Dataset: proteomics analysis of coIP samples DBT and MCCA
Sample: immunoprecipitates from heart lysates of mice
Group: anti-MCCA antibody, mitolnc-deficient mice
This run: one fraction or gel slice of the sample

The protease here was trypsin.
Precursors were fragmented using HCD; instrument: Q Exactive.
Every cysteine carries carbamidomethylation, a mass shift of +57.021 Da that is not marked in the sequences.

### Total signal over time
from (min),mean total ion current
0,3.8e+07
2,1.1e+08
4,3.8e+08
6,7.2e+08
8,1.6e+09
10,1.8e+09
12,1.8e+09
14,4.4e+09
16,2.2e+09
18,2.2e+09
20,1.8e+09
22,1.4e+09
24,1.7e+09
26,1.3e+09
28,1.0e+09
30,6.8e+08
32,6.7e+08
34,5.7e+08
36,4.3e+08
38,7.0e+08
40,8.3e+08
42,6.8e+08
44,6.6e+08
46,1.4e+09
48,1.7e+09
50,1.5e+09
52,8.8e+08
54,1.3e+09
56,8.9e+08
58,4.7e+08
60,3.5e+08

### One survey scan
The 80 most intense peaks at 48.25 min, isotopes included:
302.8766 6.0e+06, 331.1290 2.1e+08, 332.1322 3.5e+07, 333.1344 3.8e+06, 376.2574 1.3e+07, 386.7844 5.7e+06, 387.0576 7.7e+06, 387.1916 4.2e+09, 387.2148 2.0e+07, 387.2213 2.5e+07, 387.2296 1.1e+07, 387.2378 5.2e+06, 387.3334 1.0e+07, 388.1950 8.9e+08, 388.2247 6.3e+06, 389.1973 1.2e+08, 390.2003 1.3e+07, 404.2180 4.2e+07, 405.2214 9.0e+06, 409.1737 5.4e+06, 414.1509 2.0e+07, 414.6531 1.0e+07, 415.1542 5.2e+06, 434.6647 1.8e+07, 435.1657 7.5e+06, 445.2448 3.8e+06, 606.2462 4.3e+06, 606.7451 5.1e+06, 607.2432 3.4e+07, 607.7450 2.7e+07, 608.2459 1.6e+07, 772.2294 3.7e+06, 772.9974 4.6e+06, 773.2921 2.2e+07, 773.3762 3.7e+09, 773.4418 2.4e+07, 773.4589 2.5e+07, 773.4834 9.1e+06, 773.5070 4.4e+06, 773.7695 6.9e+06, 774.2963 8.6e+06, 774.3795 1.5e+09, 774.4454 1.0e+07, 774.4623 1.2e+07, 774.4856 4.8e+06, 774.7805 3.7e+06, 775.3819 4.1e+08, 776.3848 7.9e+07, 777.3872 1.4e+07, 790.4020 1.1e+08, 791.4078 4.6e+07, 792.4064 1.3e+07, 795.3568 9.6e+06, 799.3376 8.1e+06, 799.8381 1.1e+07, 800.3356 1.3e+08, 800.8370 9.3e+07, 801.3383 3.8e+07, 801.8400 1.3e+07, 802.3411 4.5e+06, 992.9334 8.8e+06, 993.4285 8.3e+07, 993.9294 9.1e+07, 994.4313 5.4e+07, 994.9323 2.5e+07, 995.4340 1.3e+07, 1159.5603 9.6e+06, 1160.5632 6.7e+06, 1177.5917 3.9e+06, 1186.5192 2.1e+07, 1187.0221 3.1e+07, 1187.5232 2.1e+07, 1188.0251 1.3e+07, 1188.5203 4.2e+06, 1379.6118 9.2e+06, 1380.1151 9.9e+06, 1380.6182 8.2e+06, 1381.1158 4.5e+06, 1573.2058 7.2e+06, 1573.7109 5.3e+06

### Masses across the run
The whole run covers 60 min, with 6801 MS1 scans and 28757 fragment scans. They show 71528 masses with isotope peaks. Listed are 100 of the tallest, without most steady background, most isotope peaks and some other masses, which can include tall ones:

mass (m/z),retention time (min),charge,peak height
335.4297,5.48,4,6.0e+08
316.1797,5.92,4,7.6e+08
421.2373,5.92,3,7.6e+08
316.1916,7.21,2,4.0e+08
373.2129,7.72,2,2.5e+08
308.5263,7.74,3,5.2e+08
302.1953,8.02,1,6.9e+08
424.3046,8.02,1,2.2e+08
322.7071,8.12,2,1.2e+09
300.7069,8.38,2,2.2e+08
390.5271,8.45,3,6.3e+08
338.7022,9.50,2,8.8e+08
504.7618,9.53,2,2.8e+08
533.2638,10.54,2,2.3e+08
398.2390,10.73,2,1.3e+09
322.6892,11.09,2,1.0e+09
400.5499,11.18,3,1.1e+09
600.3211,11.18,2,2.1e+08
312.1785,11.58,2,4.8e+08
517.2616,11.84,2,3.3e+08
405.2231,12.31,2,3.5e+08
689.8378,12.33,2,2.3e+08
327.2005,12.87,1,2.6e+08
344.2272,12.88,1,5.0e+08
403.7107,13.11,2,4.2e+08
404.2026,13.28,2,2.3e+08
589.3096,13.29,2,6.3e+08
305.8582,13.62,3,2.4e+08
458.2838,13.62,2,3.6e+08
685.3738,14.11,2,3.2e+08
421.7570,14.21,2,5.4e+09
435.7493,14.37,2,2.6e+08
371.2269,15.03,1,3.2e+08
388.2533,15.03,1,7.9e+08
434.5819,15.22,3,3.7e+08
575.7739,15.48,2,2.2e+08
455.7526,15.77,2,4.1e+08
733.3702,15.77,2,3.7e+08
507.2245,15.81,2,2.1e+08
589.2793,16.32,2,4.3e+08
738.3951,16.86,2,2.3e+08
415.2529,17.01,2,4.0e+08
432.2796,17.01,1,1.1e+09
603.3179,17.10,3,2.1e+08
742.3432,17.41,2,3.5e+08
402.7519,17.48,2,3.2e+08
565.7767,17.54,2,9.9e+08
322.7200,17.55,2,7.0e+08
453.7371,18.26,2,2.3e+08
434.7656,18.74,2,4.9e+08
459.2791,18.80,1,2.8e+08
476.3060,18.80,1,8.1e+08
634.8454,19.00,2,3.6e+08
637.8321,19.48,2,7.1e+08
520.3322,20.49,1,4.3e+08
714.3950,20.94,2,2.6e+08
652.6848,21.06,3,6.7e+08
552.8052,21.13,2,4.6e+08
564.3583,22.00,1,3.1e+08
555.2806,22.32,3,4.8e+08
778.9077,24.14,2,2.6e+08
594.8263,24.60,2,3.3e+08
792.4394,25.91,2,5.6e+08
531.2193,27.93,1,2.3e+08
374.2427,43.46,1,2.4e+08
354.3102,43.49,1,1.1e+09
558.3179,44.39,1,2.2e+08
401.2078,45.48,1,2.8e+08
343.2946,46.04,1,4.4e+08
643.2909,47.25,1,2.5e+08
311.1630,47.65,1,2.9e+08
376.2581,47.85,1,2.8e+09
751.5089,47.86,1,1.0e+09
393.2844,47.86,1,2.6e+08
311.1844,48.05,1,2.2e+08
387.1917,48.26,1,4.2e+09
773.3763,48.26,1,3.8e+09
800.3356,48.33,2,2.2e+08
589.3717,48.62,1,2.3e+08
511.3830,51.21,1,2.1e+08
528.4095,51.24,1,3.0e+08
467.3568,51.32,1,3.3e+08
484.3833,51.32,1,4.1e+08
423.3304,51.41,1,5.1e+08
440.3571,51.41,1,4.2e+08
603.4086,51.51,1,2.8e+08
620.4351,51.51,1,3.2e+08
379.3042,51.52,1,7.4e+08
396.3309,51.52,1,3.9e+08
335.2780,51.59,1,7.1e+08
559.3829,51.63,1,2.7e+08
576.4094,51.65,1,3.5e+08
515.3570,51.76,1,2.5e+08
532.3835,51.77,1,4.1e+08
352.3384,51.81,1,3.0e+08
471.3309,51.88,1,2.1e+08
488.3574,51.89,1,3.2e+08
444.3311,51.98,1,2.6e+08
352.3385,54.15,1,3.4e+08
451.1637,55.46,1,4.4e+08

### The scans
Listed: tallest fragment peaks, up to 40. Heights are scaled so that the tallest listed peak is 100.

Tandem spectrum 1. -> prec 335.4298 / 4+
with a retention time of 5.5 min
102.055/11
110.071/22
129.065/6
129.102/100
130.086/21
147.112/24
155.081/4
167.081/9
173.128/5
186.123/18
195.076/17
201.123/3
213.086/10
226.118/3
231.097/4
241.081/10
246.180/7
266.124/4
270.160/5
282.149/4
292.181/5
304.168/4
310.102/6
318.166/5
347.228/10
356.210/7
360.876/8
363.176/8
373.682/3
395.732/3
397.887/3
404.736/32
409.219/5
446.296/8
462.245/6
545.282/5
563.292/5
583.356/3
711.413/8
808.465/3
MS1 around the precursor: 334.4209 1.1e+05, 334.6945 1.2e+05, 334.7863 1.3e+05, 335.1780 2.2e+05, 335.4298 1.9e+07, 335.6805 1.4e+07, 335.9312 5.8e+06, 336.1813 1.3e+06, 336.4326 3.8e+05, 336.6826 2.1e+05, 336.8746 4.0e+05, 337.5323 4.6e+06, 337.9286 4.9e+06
Peptide: EESGKPGAHVTVK
Certainty: 0.99
Source protein: Heterogeneous nuclear ribonucleoproteins A2/B1 (Hnrnpa2b1, O88569)
Assignments:
- a1, 102.055
- H immonium, 110.071
- int GA, 129.065
- y1-H2O, 129.102
- y1-NH3, 130.086
- y1, 147.112
- int PG, 155.081
- int VT-CO, 173.128
- int GK, 186.123
- int VT, 201.123
- int PGA, 226.118
- a2, 231.097
- b2-H2O, 241.081
- y2, 246.180
- b5²⁺, 266.124
- y8³⁺, 270.160
- y5²⁺, 292.181
- y3, 347.228
- y7²⁺, 356.210
- y11³⁺, 360.876
- int PGAH, 363.176
- y8-H2O²⁺, 395.732
- y8²⁺, 404.736
- int AHVT, 409.219
- y4, 446.296
- int PGAHV, 462.245
- int PGAHVT, 563.292
- y5, 583.356
- y7, 711.413
- y8, 808.465

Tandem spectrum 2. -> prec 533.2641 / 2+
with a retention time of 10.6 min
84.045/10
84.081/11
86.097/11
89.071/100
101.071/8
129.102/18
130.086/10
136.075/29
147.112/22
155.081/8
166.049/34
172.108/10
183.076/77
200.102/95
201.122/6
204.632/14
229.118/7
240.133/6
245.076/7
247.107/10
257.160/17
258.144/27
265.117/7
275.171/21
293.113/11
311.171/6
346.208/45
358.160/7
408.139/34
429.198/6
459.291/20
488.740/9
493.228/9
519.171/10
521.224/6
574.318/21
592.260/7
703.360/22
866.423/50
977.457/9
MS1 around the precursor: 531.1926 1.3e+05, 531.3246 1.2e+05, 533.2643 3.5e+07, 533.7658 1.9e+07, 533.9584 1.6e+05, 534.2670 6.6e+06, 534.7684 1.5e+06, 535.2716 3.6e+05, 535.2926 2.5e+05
Peptide: AQYEDIAQK
Certainty: 0.99
Source protein: Keratin, type II cytoskeletal 1 (KRT1, P04264, Homo sapiens) (or a close relative), a common contaminant
Assignments:
- E-H2O immonium, 84.045
- K-NH3 immonium, 84.081
- L/I immonium, 86.097
- Q immonium, 101.071
- y1-H2O, 129.102
- y1-NH3, 130.086
- Y immonium, 136.075
- y1, 147.112
- a2, 172.108
- b2-NH3, 183.076
- b2, 200.102
- int DI-CO, 201.122
- int DI, 229.118
- int ED, 245.076
- y2-H2O, 257.160
- y2-NH3, 258.144
- int YE-CO, 265.117
- y2, 275.171
- int YE, 293.113
- y3, 346.208
- int EDI, 358.160
- int YED, 408.139
- int EDIA, 429.198
- y4, 459.291
- y8-H2O²⁺, 488.740
- int YEDI, 521.224
- y5, 574.318
- y6, 703.360
- y7, 866.423
- y8-NH3, 977.457

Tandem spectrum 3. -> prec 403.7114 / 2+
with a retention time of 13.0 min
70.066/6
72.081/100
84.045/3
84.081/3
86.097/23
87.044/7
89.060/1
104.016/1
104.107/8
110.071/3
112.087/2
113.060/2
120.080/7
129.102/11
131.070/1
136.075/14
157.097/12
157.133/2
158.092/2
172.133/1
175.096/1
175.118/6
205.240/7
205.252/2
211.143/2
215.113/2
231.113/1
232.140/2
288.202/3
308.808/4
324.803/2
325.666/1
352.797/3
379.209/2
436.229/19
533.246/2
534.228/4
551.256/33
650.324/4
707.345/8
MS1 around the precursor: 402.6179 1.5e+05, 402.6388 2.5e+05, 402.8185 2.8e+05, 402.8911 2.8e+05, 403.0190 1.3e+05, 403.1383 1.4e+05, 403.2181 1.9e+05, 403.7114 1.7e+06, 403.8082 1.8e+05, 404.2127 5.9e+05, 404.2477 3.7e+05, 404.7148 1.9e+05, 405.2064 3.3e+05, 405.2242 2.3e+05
Peptide: VGVN[Deamidated]GFGR
Certainty: 0.99
Source protein: Glyceraldehyde-3-phosphate dehydrogenase (Gapdh, P16858)
Assignments:
- V immonium, 72.081
- R-NH3 immonium, 112.087
- F immonium, 120.080
- a2, 129.102
- b2, 157.097
- y1-NH3, 158.092
- y1, 175.118
- y2-NH3, 215.113
- y2, 232.140
- y6²⁺, 325.666
- y3, 379.209
- y4, 436.229
- y5-NH3, 534.228
- y5, 551.256
- y6, 650.324
- y7, 707.345

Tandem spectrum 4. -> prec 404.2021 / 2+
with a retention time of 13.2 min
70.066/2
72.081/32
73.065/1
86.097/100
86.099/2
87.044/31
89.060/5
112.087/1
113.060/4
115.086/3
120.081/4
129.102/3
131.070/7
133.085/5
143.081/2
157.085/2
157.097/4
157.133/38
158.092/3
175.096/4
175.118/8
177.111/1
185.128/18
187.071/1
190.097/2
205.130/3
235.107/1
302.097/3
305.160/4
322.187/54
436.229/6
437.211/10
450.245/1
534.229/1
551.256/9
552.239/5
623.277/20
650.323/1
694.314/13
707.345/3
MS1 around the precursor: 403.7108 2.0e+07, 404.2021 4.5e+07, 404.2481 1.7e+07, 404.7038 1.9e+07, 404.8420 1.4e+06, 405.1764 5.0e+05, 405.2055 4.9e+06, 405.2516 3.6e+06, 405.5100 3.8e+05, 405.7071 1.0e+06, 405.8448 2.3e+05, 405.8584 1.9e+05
Peptide: LAADDFR
Certainty: 0.99
Source protein: Keratin, type I cytoskeletal 10 (KRT10, P13645, Homo sapiens) (or a close relative), a common contaminant
Assignments:
- L/I immonium, 86.097
- R-NH3 immonium, 112.087
- int AA-CO, 115.086
- F immonium, 120.081
- int AA, 143.081
- a2, 157.133
- y1-NH3, 158.092
- y1, 175.118
- b2, 185.128
- int AD, 187.071
- int ADD, 302.097
- y2-NH3, 305.160
- y2, 322.187
- y3, 437.211
- y4-H2O, 534.229
- y4, 552.239
- y5, 623.277
- y6, 694.314

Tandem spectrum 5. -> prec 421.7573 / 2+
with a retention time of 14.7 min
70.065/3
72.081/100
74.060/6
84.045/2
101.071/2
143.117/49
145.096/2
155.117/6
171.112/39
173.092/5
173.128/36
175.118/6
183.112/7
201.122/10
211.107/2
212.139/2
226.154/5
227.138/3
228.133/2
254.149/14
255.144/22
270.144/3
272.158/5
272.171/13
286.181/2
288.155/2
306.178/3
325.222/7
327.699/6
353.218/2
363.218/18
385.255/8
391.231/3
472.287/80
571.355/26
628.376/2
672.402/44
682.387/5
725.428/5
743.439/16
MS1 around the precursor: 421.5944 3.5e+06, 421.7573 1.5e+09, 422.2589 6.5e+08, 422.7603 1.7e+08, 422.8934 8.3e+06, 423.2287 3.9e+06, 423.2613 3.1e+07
Peptide: VATVSLPR
Certainty: 0.99
Source protein: Trypsin (P00761, Sus scrofa), a common contaminant
Assignments:
- P immonium, 70.065
- V immonium, 72.081
- T immonium, 74.060
- a2, 143.117
- int AT-CO, 145.096
- b2, 171.112
- int AT, 173.092
- int TV-CO, 173.128
- y1, 175.118
- int TV-H2O, 183.112
- int TV, 201.122
- y4-NH3²⁺, 228.133
- b3-H2O, 254.149
- y2-NH3, 255.144
- int TVS-H2O, 270.144
- b3, 272.158
- y2, 272.171
- y5²⁺, 286.181
- int TVS, 288.155
- y6-H2O²⁺, 327.699
- b4-H2O, 353.218
- y7-H2O²⁺, 363.218
- y3, 385.255
- y4, 472.287
- y6, 672.402
- y7-H2O, 725.428
- y7, 743.439

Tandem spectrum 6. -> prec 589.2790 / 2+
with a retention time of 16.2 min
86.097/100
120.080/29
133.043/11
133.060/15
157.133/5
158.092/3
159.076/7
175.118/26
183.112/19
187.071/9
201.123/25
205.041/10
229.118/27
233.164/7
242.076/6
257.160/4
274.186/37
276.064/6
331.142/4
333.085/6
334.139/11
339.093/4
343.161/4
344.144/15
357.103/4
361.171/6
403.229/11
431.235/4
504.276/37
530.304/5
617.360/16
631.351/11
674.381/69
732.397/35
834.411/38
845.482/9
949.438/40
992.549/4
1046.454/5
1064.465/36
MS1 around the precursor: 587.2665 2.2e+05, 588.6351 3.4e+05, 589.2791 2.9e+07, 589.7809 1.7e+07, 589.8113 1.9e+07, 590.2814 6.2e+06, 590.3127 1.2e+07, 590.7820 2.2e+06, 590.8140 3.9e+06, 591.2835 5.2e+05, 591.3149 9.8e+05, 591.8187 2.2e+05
Peptide: LDDCGLTEVR
Certainty: 0.99
Source protein: Ribonuclease inhibitor (Rnh1, Q91VI7)
Assignments:
- L/I immonium, 86.097
- C(cam) immonium, 133.043
- y1-NH3, 158.092
- y1, 175.118
- a2, 201.123
- b2, 229.118
- y2-NH3, 257.160
- y2, 274.186
- int DC, 276.064
- int CGL, 331.142
- int DCG, 333.085
- b3, 344.144
- y3, 403.229
- y4, 504.276
- y5, 617.360
- y6, 674.381
- y7, 834.411
- y8, 949.438
- y9-H2O, 1046.454
- y9, 1064.465

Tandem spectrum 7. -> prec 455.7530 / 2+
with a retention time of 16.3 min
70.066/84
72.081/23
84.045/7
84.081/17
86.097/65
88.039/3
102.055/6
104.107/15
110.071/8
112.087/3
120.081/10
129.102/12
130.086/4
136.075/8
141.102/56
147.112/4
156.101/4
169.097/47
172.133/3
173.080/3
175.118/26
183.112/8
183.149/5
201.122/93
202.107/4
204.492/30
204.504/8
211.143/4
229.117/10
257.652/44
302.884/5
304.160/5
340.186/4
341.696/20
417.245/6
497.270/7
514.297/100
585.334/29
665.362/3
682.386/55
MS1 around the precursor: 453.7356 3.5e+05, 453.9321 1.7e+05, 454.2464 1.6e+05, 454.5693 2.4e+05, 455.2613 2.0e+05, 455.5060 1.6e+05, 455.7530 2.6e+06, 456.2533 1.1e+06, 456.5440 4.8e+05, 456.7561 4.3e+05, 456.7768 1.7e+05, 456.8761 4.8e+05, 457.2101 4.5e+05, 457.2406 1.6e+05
Peptide: DLPAPIER
Certainty: 0.99
Source protein: Immunoglobulin heavy constant gamma 2A (Ighg2a, P01865) (or a close relative)
Assignments:
- P immonium, 70.066
- E-H2O immonium, 84.045
- L/I immonium, 86.097
- a1, 88.039
- E immonium, 102.055
- R-NH3 immonium, 112.087
- int PA-CO, 141.102
- int PA, 169.097
- y1, 175.118
- int LP-CO, 183.149
- a2, 201.122
- int LP, 211.143
- b2, 229.117
- y4²⁺, 257.652
- y2, 304.160
- int PIE, 340.186
- y6²⁺, 341.696
- y3, 417.245
- y4-NH3, 497.270
- y4, 514.297
- y5, 585.334
- y6-NH3, 665.362
- y6, 682.386

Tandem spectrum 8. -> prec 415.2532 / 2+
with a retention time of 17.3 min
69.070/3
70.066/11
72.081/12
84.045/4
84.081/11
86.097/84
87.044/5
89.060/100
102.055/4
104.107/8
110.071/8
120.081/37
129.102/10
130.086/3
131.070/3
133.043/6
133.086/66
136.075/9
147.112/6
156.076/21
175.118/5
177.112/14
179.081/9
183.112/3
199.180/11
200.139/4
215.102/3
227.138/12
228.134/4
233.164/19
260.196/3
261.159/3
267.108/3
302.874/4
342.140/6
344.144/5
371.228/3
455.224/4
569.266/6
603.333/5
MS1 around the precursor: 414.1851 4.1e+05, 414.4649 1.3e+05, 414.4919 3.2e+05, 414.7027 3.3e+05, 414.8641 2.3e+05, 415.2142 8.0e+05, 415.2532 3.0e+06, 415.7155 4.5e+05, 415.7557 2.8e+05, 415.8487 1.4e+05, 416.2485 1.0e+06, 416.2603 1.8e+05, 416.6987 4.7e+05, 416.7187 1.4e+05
Peptide: IIVDELK
Certainty: 0.90
Source protein: Small ribosomal subunit protein RACK1 (Rack1, P68040) (or a close relative)
Assignments:
- V immonium, 72.081
- E-H2O immonium, 84.045
- K-NH3 immonium, 84.081
- L/I immonium, 86.097
- E immonium, 102.055
- y1-H2O, 129.102
- y1-NH3, 130.086
- y1, 147.112
- a2, 199.180
- y2, 260.196
- int VDE, 344.144
- y3-H2O, 371.228
- y5, 603.333

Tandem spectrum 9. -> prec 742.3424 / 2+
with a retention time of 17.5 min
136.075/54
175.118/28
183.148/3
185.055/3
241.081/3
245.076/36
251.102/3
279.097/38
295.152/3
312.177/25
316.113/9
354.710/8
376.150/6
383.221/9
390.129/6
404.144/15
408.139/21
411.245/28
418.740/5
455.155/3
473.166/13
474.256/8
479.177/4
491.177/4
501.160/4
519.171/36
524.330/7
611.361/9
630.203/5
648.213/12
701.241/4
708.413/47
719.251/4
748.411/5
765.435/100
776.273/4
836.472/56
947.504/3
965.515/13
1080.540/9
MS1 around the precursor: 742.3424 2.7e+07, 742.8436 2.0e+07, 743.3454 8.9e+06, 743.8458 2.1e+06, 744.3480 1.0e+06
Peptide: [Gln->pyro-Glu]-QEYDEAGPSIVHR
Certainty: 0.99
Source protein: Actin, alpha cardiac muscle 1 (Actc1, P68033) (or a close relative)
Assignments:
- Y immonium, 136.075
- y1, 175.118
- b2, 241.081
- int DE, 245.076
- int YD-CO, 251.102
- int YD, 279.097
- y2-NH3, 295.152
- y2, 312.177
- int DEA, 316.113
- y6²⁺, 354.710
- a3, 376.150
- y7²⁺, 383.221
- int EYD-H2O, 390.129
- b3, 404.144
- int EYD, 408.139
- y3, 411.245
- y8²⁺, 418.740
- y9-H2O²⁺, 474.256
- int YDEA, 479.177
- a4, 491.177
- b4-H2O, 501.160
- b4, 519.171
- y4, 524.330
- y5, 611.361
- b5-H2O, 630.203
- b5, 648.213
- b6-H2O, 701.241
- y6, 708.413
- b6, 719.251
- y7-NH3, 748.411
- y7, 765.435
- b7, 776.273
- y8, 836.472
- y9-H2O, 947.504
- y9, 965.515
- y10, 1080.540

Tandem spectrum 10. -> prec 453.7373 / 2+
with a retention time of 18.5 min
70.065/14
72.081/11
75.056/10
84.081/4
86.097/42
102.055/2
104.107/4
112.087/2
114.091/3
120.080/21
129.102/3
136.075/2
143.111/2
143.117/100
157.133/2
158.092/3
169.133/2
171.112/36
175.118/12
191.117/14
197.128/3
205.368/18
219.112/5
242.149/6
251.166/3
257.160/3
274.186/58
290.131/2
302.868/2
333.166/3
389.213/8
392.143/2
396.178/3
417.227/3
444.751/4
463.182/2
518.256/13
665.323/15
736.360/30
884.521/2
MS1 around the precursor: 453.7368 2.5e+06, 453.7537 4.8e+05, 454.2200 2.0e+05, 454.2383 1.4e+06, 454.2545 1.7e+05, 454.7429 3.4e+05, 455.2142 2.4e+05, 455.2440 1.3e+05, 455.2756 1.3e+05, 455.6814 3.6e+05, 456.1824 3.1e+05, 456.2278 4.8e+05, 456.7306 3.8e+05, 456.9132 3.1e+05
Peptide: GIAFEDVR
Certainty: 0.99
Source protein: Medium-chain specific acyl-CoA dehydrogenase, mitochondrial (Acadm, P45952)
Assignments:
- V immonium, 72.081
- L/I immonium, 86.097
- E immonium, 102.055
- R-NH3 immonium, 112.087
- F immonium, 120.080
- a2, 143.117
- y1-NH3, 158.092
- b2, 171.112
- y1, 175.118
- int AF-CO, 191.117
- int AF, 219.112
- b3, 242.149
- y2-NH3, 257.160
- y2, 274.186
- y5²⁺, 333.166
- b4, 389.213
- int FED, 392.143
- int AFED, 463.182
- b5, 518.256
- y5, 665.323
- y6, 736.360

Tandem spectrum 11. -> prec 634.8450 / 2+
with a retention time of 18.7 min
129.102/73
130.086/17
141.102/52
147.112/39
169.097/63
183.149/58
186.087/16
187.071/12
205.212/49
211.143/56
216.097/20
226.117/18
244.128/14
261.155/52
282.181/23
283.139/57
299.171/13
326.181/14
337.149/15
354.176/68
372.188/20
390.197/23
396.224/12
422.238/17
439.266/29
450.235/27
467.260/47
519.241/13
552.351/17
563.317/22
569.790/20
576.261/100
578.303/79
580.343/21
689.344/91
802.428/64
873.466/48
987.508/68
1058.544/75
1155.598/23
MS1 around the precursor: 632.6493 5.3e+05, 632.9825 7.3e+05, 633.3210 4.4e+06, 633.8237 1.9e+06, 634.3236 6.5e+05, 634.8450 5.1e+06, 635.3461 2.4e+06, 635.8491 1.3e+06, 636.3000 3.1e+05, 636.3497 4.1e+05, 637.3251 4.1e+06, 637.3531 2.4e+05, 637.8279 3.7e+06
Peptide: LPANALLGEENK
Certainty: 0.99
Source protein: Long-chain specific acyl-CoA dehydrogenase, mitochondrial (Acadl, P51174)
Assignments:
- y1-H2O, 129.102
- y1-NH3, 130.086
- int PA-CO, 141.102
- y1, 147.112
- int PA, 169.097
- a2, 183.149
- int AN, 186.087
- int GE, 187.071
- b2, 211.143
- y2-NH3, 244.128
- y2, 261.155
- b3, 282.181
- int PAN, 283.139
- int NAL, 299.171
- int PANA, 354.176
- y3-H2O, 372.188
- y3, 390.197
- b4, 396.224
- a5, 439.266
- b5-NH3, 450.235
- b5, 467.260
- y4, 519.241
- a6, 552.351
- b6-NH3, 563.317
- y11-NH3²⁺, 569.790
- y5, 576.261
- y11²⁺, 578.303
- b6, 580.343
- y6, 689.344
- y7, 802.428
- y8, 873.466
- y9, 987.508
- y10, 1058.544
- y11, 1155.598

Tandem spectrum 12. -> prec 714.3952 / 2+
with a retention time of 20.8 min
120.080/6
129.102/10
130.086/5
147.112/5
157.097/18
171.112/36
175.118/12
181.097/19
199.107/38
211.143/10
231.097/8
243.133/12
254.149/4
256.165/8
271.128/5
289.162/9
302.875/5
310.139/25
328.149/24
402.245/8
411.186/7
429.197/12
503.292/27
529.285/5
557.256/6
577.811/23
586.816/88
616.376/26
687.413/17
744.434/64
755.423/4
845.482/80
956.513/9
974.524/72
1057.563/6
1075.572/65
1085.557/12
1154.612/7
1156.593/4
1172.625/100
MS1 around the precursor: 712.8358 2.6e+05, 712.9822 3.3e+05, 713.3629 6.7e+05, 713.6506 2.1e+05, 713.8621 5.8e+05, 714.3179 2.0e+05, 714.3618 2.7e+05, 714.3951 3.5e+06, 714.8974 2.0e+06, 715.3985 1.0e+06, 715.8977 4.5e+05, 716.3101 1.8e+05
Peptide: VGVPTETGALTLNR
Certainty: 0.99
Source protein: 3-ketoacyl-CoA thiolase, mitochondrial (Acaa2, Q8BWT1)
Assignments:
- a2, 129.102
- b2, 157.097
- int PT-CO, 171.112
- y1, 175.118
- int PT-H2O, 181.097
- int PT, 199.107
- int TE, 231.097
- int GVP, 254.149
- b3, 256.165
- y2, 289.162
- int PTE-H2O, 310.139
- int PTE, 328.149
- y3, 402.245
- int PTET, 429.197
- y4, 503.292
- y10-H2O²⁺, 529.285
- int PTETGA, 557.256
- y11-H2O²⁺, 577.811
- y11²⁺, 586.816
- y5, 616.376
- y6, 687.413
- y7, 744.434
- y8, 845.482
- y9-H2O, 956.513
- y9, 974.524
- y10-H2O, 1057.563
- y10, 1075.572
- y11-H2O, 1154.612
- y11, 1172.625

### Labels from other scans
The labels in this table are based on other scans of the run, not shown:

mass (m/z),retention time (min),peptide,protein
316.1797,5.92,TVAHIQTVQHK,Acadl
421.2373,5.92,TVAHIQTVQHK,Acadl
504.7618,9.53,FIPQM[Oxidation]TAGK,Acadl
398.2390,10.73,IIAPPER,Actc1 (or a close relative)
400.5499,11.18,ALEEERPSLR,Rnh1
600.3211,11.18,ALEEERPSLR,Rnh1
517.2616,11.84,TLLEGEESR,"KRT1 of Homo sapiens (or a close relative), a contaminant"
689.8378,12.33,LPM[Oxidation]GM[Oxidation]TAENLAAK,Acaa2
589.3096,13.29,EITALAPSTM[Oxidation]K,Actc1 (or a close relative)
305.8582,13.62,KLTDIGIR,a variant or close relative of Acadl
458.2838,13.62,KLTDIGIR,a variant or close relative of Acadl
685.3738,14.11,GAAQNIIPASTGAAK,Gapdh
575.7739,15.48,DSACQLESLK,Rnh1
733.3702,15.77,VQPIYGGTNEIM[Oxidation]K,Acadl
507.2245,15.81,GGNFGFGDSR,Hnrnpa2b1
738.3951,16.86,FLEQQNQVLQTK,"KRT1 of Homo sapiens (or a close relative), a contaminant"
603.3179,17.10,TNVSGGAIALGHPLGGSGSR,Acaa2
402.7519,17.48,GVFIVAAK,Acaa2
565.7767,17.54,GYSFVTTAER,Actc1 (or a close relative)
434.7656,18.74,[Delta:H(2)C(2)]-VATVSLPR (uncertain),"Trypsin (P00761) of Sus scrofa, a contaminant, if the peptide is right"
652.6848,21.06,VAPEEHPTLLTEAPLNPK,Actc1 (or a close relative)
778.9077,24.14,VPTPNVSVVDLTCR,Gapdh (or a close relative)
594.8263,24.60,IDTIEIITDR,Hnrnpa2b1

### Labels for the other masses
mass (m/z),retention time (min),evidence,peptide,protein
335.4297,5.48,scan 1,EESGKPGAHVTVK,Hnrnpa2b1
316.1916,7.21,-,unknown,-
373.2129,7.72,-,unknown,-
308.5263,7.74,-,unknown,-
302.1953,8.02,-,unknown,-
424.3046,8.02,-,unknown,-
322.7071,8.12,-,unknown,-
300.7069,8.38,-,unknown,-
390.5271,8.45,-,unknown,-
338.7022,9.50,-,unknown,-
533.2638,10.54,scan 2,AQYEDIAQK,"KRT1 of Homo sapiens (or a close relative), a contaminant"
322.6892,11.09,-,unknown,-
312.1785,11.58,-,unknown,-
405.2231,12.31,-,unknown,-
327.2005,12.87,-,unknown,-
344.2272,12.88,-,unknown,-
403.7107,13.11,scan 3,VGVN[Deamidated]GFGR,Gapdh
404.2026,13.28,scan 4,LAADDFR,"KRT10 of Homo sapiens (or a close relative), a contaminant"
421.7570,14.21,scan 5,VATVSLPR,"Trypsin (P00761) of Sus scrofa, a contaminant"
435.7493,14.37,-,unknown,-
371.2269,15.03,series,"probably an ethoxylated polymer, in a series with steps of C2H4O",-
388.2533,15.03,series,"probably an ethoxylated polymer, in a series with steps of C2H4O",-
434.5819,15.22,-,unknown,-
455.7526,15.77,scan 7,DLPAPIER,Ighg2a (or a close relative)
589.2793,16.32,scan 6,LDDCGLTEVR,Rnh1
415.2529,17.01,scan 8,IIVDELK,Rack1 (or a close relative)
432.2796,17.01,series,"probably an ethoxylated polymer, in a series with steps of C2H4O",-
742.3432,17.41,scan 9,[Gln->pyro-Glu]-QEYDEAGPSIVHR,Actc1 (or a close relative)
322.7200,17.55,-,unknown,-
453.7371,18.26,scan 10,GIAFEDVR,Acadm
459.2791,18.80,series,"probably an ethoxylated polymer, in a series with steps of C2H4O",-
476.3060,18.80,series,"probably an ethoxylated polymer, in a series with steps of C2H4O",-
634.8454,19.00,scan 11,LPANALLGEENK,Acadl
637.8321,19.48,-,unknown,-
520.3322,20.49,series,"probably an ethoxylated polymer, in a series with steps of C2H4O",-
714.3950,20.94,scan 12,VGVPTETGALTLNR,Acaa2
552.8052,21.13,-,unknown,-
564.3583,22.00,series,"probably an ethoxylated polymer, in a series with steps of C2H4O",-
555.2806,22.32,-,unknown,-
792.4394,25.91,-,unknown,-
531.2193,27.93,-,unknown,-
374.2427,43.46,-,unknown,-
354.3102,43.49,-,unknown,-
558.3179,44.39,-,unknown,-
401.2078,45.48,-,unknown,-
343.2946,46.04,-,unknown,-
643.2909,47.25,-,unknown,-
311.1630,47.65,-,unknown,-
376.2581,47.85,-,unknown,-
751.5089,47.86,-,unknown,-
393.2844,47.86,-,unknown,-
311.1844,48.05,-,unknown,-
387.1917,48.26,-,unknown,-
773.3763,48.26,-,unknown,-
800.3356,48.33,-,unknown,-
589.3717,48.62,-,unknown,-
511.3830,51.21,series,"probably an ethoxylated polymer, in a series with steps of C2H4O",-
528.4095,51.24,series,"probably an ethoxylated polymer, in a series with steps of C2H4O",-
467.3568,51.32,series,"probably an ethoxylated polymer, in a series with steps of C2H4O",-
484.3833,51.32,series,"probably an ethoxylated polymer, in a series with steps of C2H4O",-
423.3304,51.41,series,"probably an ethoxylated polymer, in a series with steps of C2H4O",-
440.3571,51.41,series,"probably an ethoxylated polymer, in a series with steps of C2H4O",-
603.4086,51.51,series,"probably an ethoxylated polymer, in a series with steps of C2H4O",-
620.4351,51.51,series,"probably an ethoxylated polymer, in a series with steps of C2H4O",-
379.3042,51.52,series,"probably an ethoxylated polymer, in a series with steps of C2H4O",-
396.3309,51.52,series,"probably an ethoxylated polymer, in a series with steps of C2H4O",-
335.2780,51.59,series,"probably an ethoxylated polymer, in a series with steps of C2H4O",-
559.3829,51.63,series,"probably an ethoxylated polymer, in a series with steps of C2H4O",-
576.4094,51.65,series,"probably an ethoxylated polymer, in a series with steps of C2H4O",-
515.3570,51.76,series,"probably an ethoxylated polymer, in a series with steps of C2H4O",-
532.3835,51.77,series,"probably an ethoxylated polymer, in a series with steps of C2H4O",-
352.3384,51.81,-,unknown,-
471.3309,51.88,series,"probably an ethoxylated polymer, in a series with steps of C2H4O",-
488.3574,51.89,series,"probably an ethoxylated polymer, in a series with steps of C2H4O",-
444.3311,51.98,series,"probably an ethoxylated polymer, in a series with steps of C2H4O",-
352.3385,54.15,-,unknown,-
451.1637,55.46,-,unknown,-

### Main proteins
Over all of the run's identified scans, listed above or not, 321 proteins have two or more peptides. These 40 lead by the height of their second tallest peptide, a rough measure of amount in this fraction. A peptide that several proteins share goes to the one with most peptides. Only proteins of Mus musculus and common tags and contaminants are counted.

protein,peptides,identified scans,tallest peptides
"Actin, alpha cardiac muscle 1 (Actc1, P68033) (or a close relative)",40,191,1.3e+09 9.9e+08 6.7e+08
"Ribonuclease inhibitor (Rnh1, Q91VI7)",17,65,1.1e+09 4.3e+08 3.6e+08
"Long-chain specific acyl-CoA dehydrogenase, mitochondrial (Acadl, P51174)",36,241,7.6e+08 4.2e+08 3.7e+08
"Glyceraldehyde-3-phosphate dehydrogenase (Gapdh, P16858)",34,139,6.5e+08 4.2e+08 3.2e+08
"Immunoglobulin heavy constant gamma 2A (Ighg2a, P01865) (or a close relative)",29,106,4.1e+08 4.0e+08 2.0e+08
"Heterogeneous nuclear ribonucleoproteins A2/B1 (Hnrnpa2b1, O88569)",47,175,6.0e+08 3.3e+08 2.1e+08
"Keratin, type II cytoskeletal 1 (KRT1, P04264, Homo sapiens), a common contaminant",54,239,3.3e+08 3.0e+08 2.7e+08
"3-ketoacyl-CoA thiolase, mitochondrial (Acaa2, Q8BWT1)",43,148,3.2e+08 2.6e+08 2.3e+08
"Medium-chain specific acyl-CoA dehydrogenase, mitochondrial (Acadm, P45952)",24,94,2.3e+08 1.8e+08 1.8e+08
"Heterogeneous nuclear ribonucleoprotein D0 (Hnrnpd, Q60668)",22,67,1.6e+08 1.5e+08 1.4e+08
"Isocitrate dehydrogenase [NADP], mitochondrial (Idh2, P54071)",33,97,2.0e+08 1.4e+08 1.2e+08
"Heterogeneous nuclear ribonucleoprotein A3 (Hnrnpa3, Q8BG05)",31,94,2.0e+08 1.3e+08 1.1e+08
"Keratin, type I cytoskeletal 10 (KRT10, P13645, Homo sapiens), a common contaminant",37,89,2.3e+08 1.3e+08 1.2e+08
"Electron transfer flavoprotein subunit alpha, mitochondrial (Etfa, Q99LC5)",24,62,1.6e+08 1.2e+08 1.0e+08
"ADP/ATP translocase 1 (Slc25a4, P48962)",22,46,1.4e+08 1.2e+08 6.4e+07
"Keratin, type I cytoskeletal 9 (KRT9, P35527, Homo sapiens), a common contaminant",47,135,2.0e+08 1.1e+08 7.3e+07
"Trypsin (P00761, Sus scrofa), a common contaminant",13,76,5.4e+09 1.1e+08 2.4e+07
"Tropomyosin alpha-1 chain (Tpm1, P58771)",39,83,1.5e+08 9.5e+07 6.4e+07
"Cytochrome b-c1 complex subunit 2, mitochondrial (Uqcrc2, Q9DB77)",22,82,1.4e+08 9.5e+07 9.2e+07
"Acetyl-CoA acetyltransferase, mitochondrial (Acat1, Q8QZT1)",24,55,7.7e+07 7.4e+07 6.9e+07
"Elongation factor Tu, mitochondrial (Tufm, Q8BFR5)",28,62,8.1e+07 6.6e+07 4.9e+07
"Isocitrate dehydrogenase [NAD] subunit, mitochondrial (Idh3b, Q91VA7)",18,47,6.6e+07 6.0e+07 4.5e+07
"Heterogeneous nuclear ribonucleoprotein A/B (Hnrnpab, Q99020)",14,42,8.8e+07 5.7e+07 3.0e+07
"Keratin, type II cytoskeletal 2 epidermal (KRT2, P35908, Homo sapiens), a common contaminant",32,53,5.8e+07 5.6e+07 4.7e+07
"Heterogeneous nuclear ribonucleoprotein H3 (Hnrnph3, D3Z3N4)",11,24,7.0e+07 5.6e+07 4.7e+07
"Succinate--CoA ligase [ADP-forming] subunit beta, mitochondrial (Sucla2, Q9Z2I9)",24,45,4.6e+07 4.6e+07 3.8e+07
"Heterogeneous nuclear ribonucleoproteins C1/C2 (Hnrnpc, Q9Z204)",16,37,5.7e+07 3.8e+07 3.5e+07
"Creatine kinase S-type, mitochondrial (Ckmt2, Q6P8J7)",21,55,9.7e+07 3.6e+07 3.3e+07
"Pyruvate dehydrogenase E1 component subunit alpha, somatic form, mitochondrial (Pdha1, P35486)",22,31,4.5e+07 3.6e+07 2.5e+07
"Pyruvate dehydrogenase E1 component subunit beta, mitochondrial (Pdhb, Q9D051)",16,35,4.6e+07 3.5e+07 1.8e+07
"ATP synthase F(1) complex subunit gamma, mitochondrial (Atp5f1c, Q91VR2)",7,15,3.2e+07 3.0e+07 2.6e+07
"Keratin, type I cytoskeletal 14 (KRT14, P02533, Homo sapiens), a common contaminant",22,41,3.1e+07 2.9e+07 2.7e+07
"Albumin (ALB, P02769, Bos taurus), a common contaminant",29,40,3.7e+07 2.9e+07 2.2e+07
"Isocitrate dehydrogenase [NAD] subunit alpha, mitochondrial (Idh3a, Q9D6R2)",14,22,5.3e+07 2.9e+07 1.9e+07
"Isocitrate dehydrogenase [NAD] subunit gamma 1, mitochondrial (Idh3g, P70404)",11,14,2.8e+07 2.8e+07 1.8e+07
"Citrate synthase, mitochondrial (Cs, Q9CZU6)",19,33,3.7e+07 2.7e+07 2.3e+07
"Heterogeneous nuclear ribonucleoprotein A1 (Hnrnpa1, P49312)",15,29,3.3e+07 2.7e+07 2.3e+07
"Igk protein (Igk, Q58EU8)",8,19,3.9e+07 2.7e+07 2.0e+07
"Malate dehydrogenase, mitochondrial (Mdh2, P08249)",17,35,3.7e+07 2.6e+07 1.7e+07
"L-lactate dehydrogenase B chain (Ldhb, P16125)",17,25,5.5e+07 2.6e+07 2.5e+07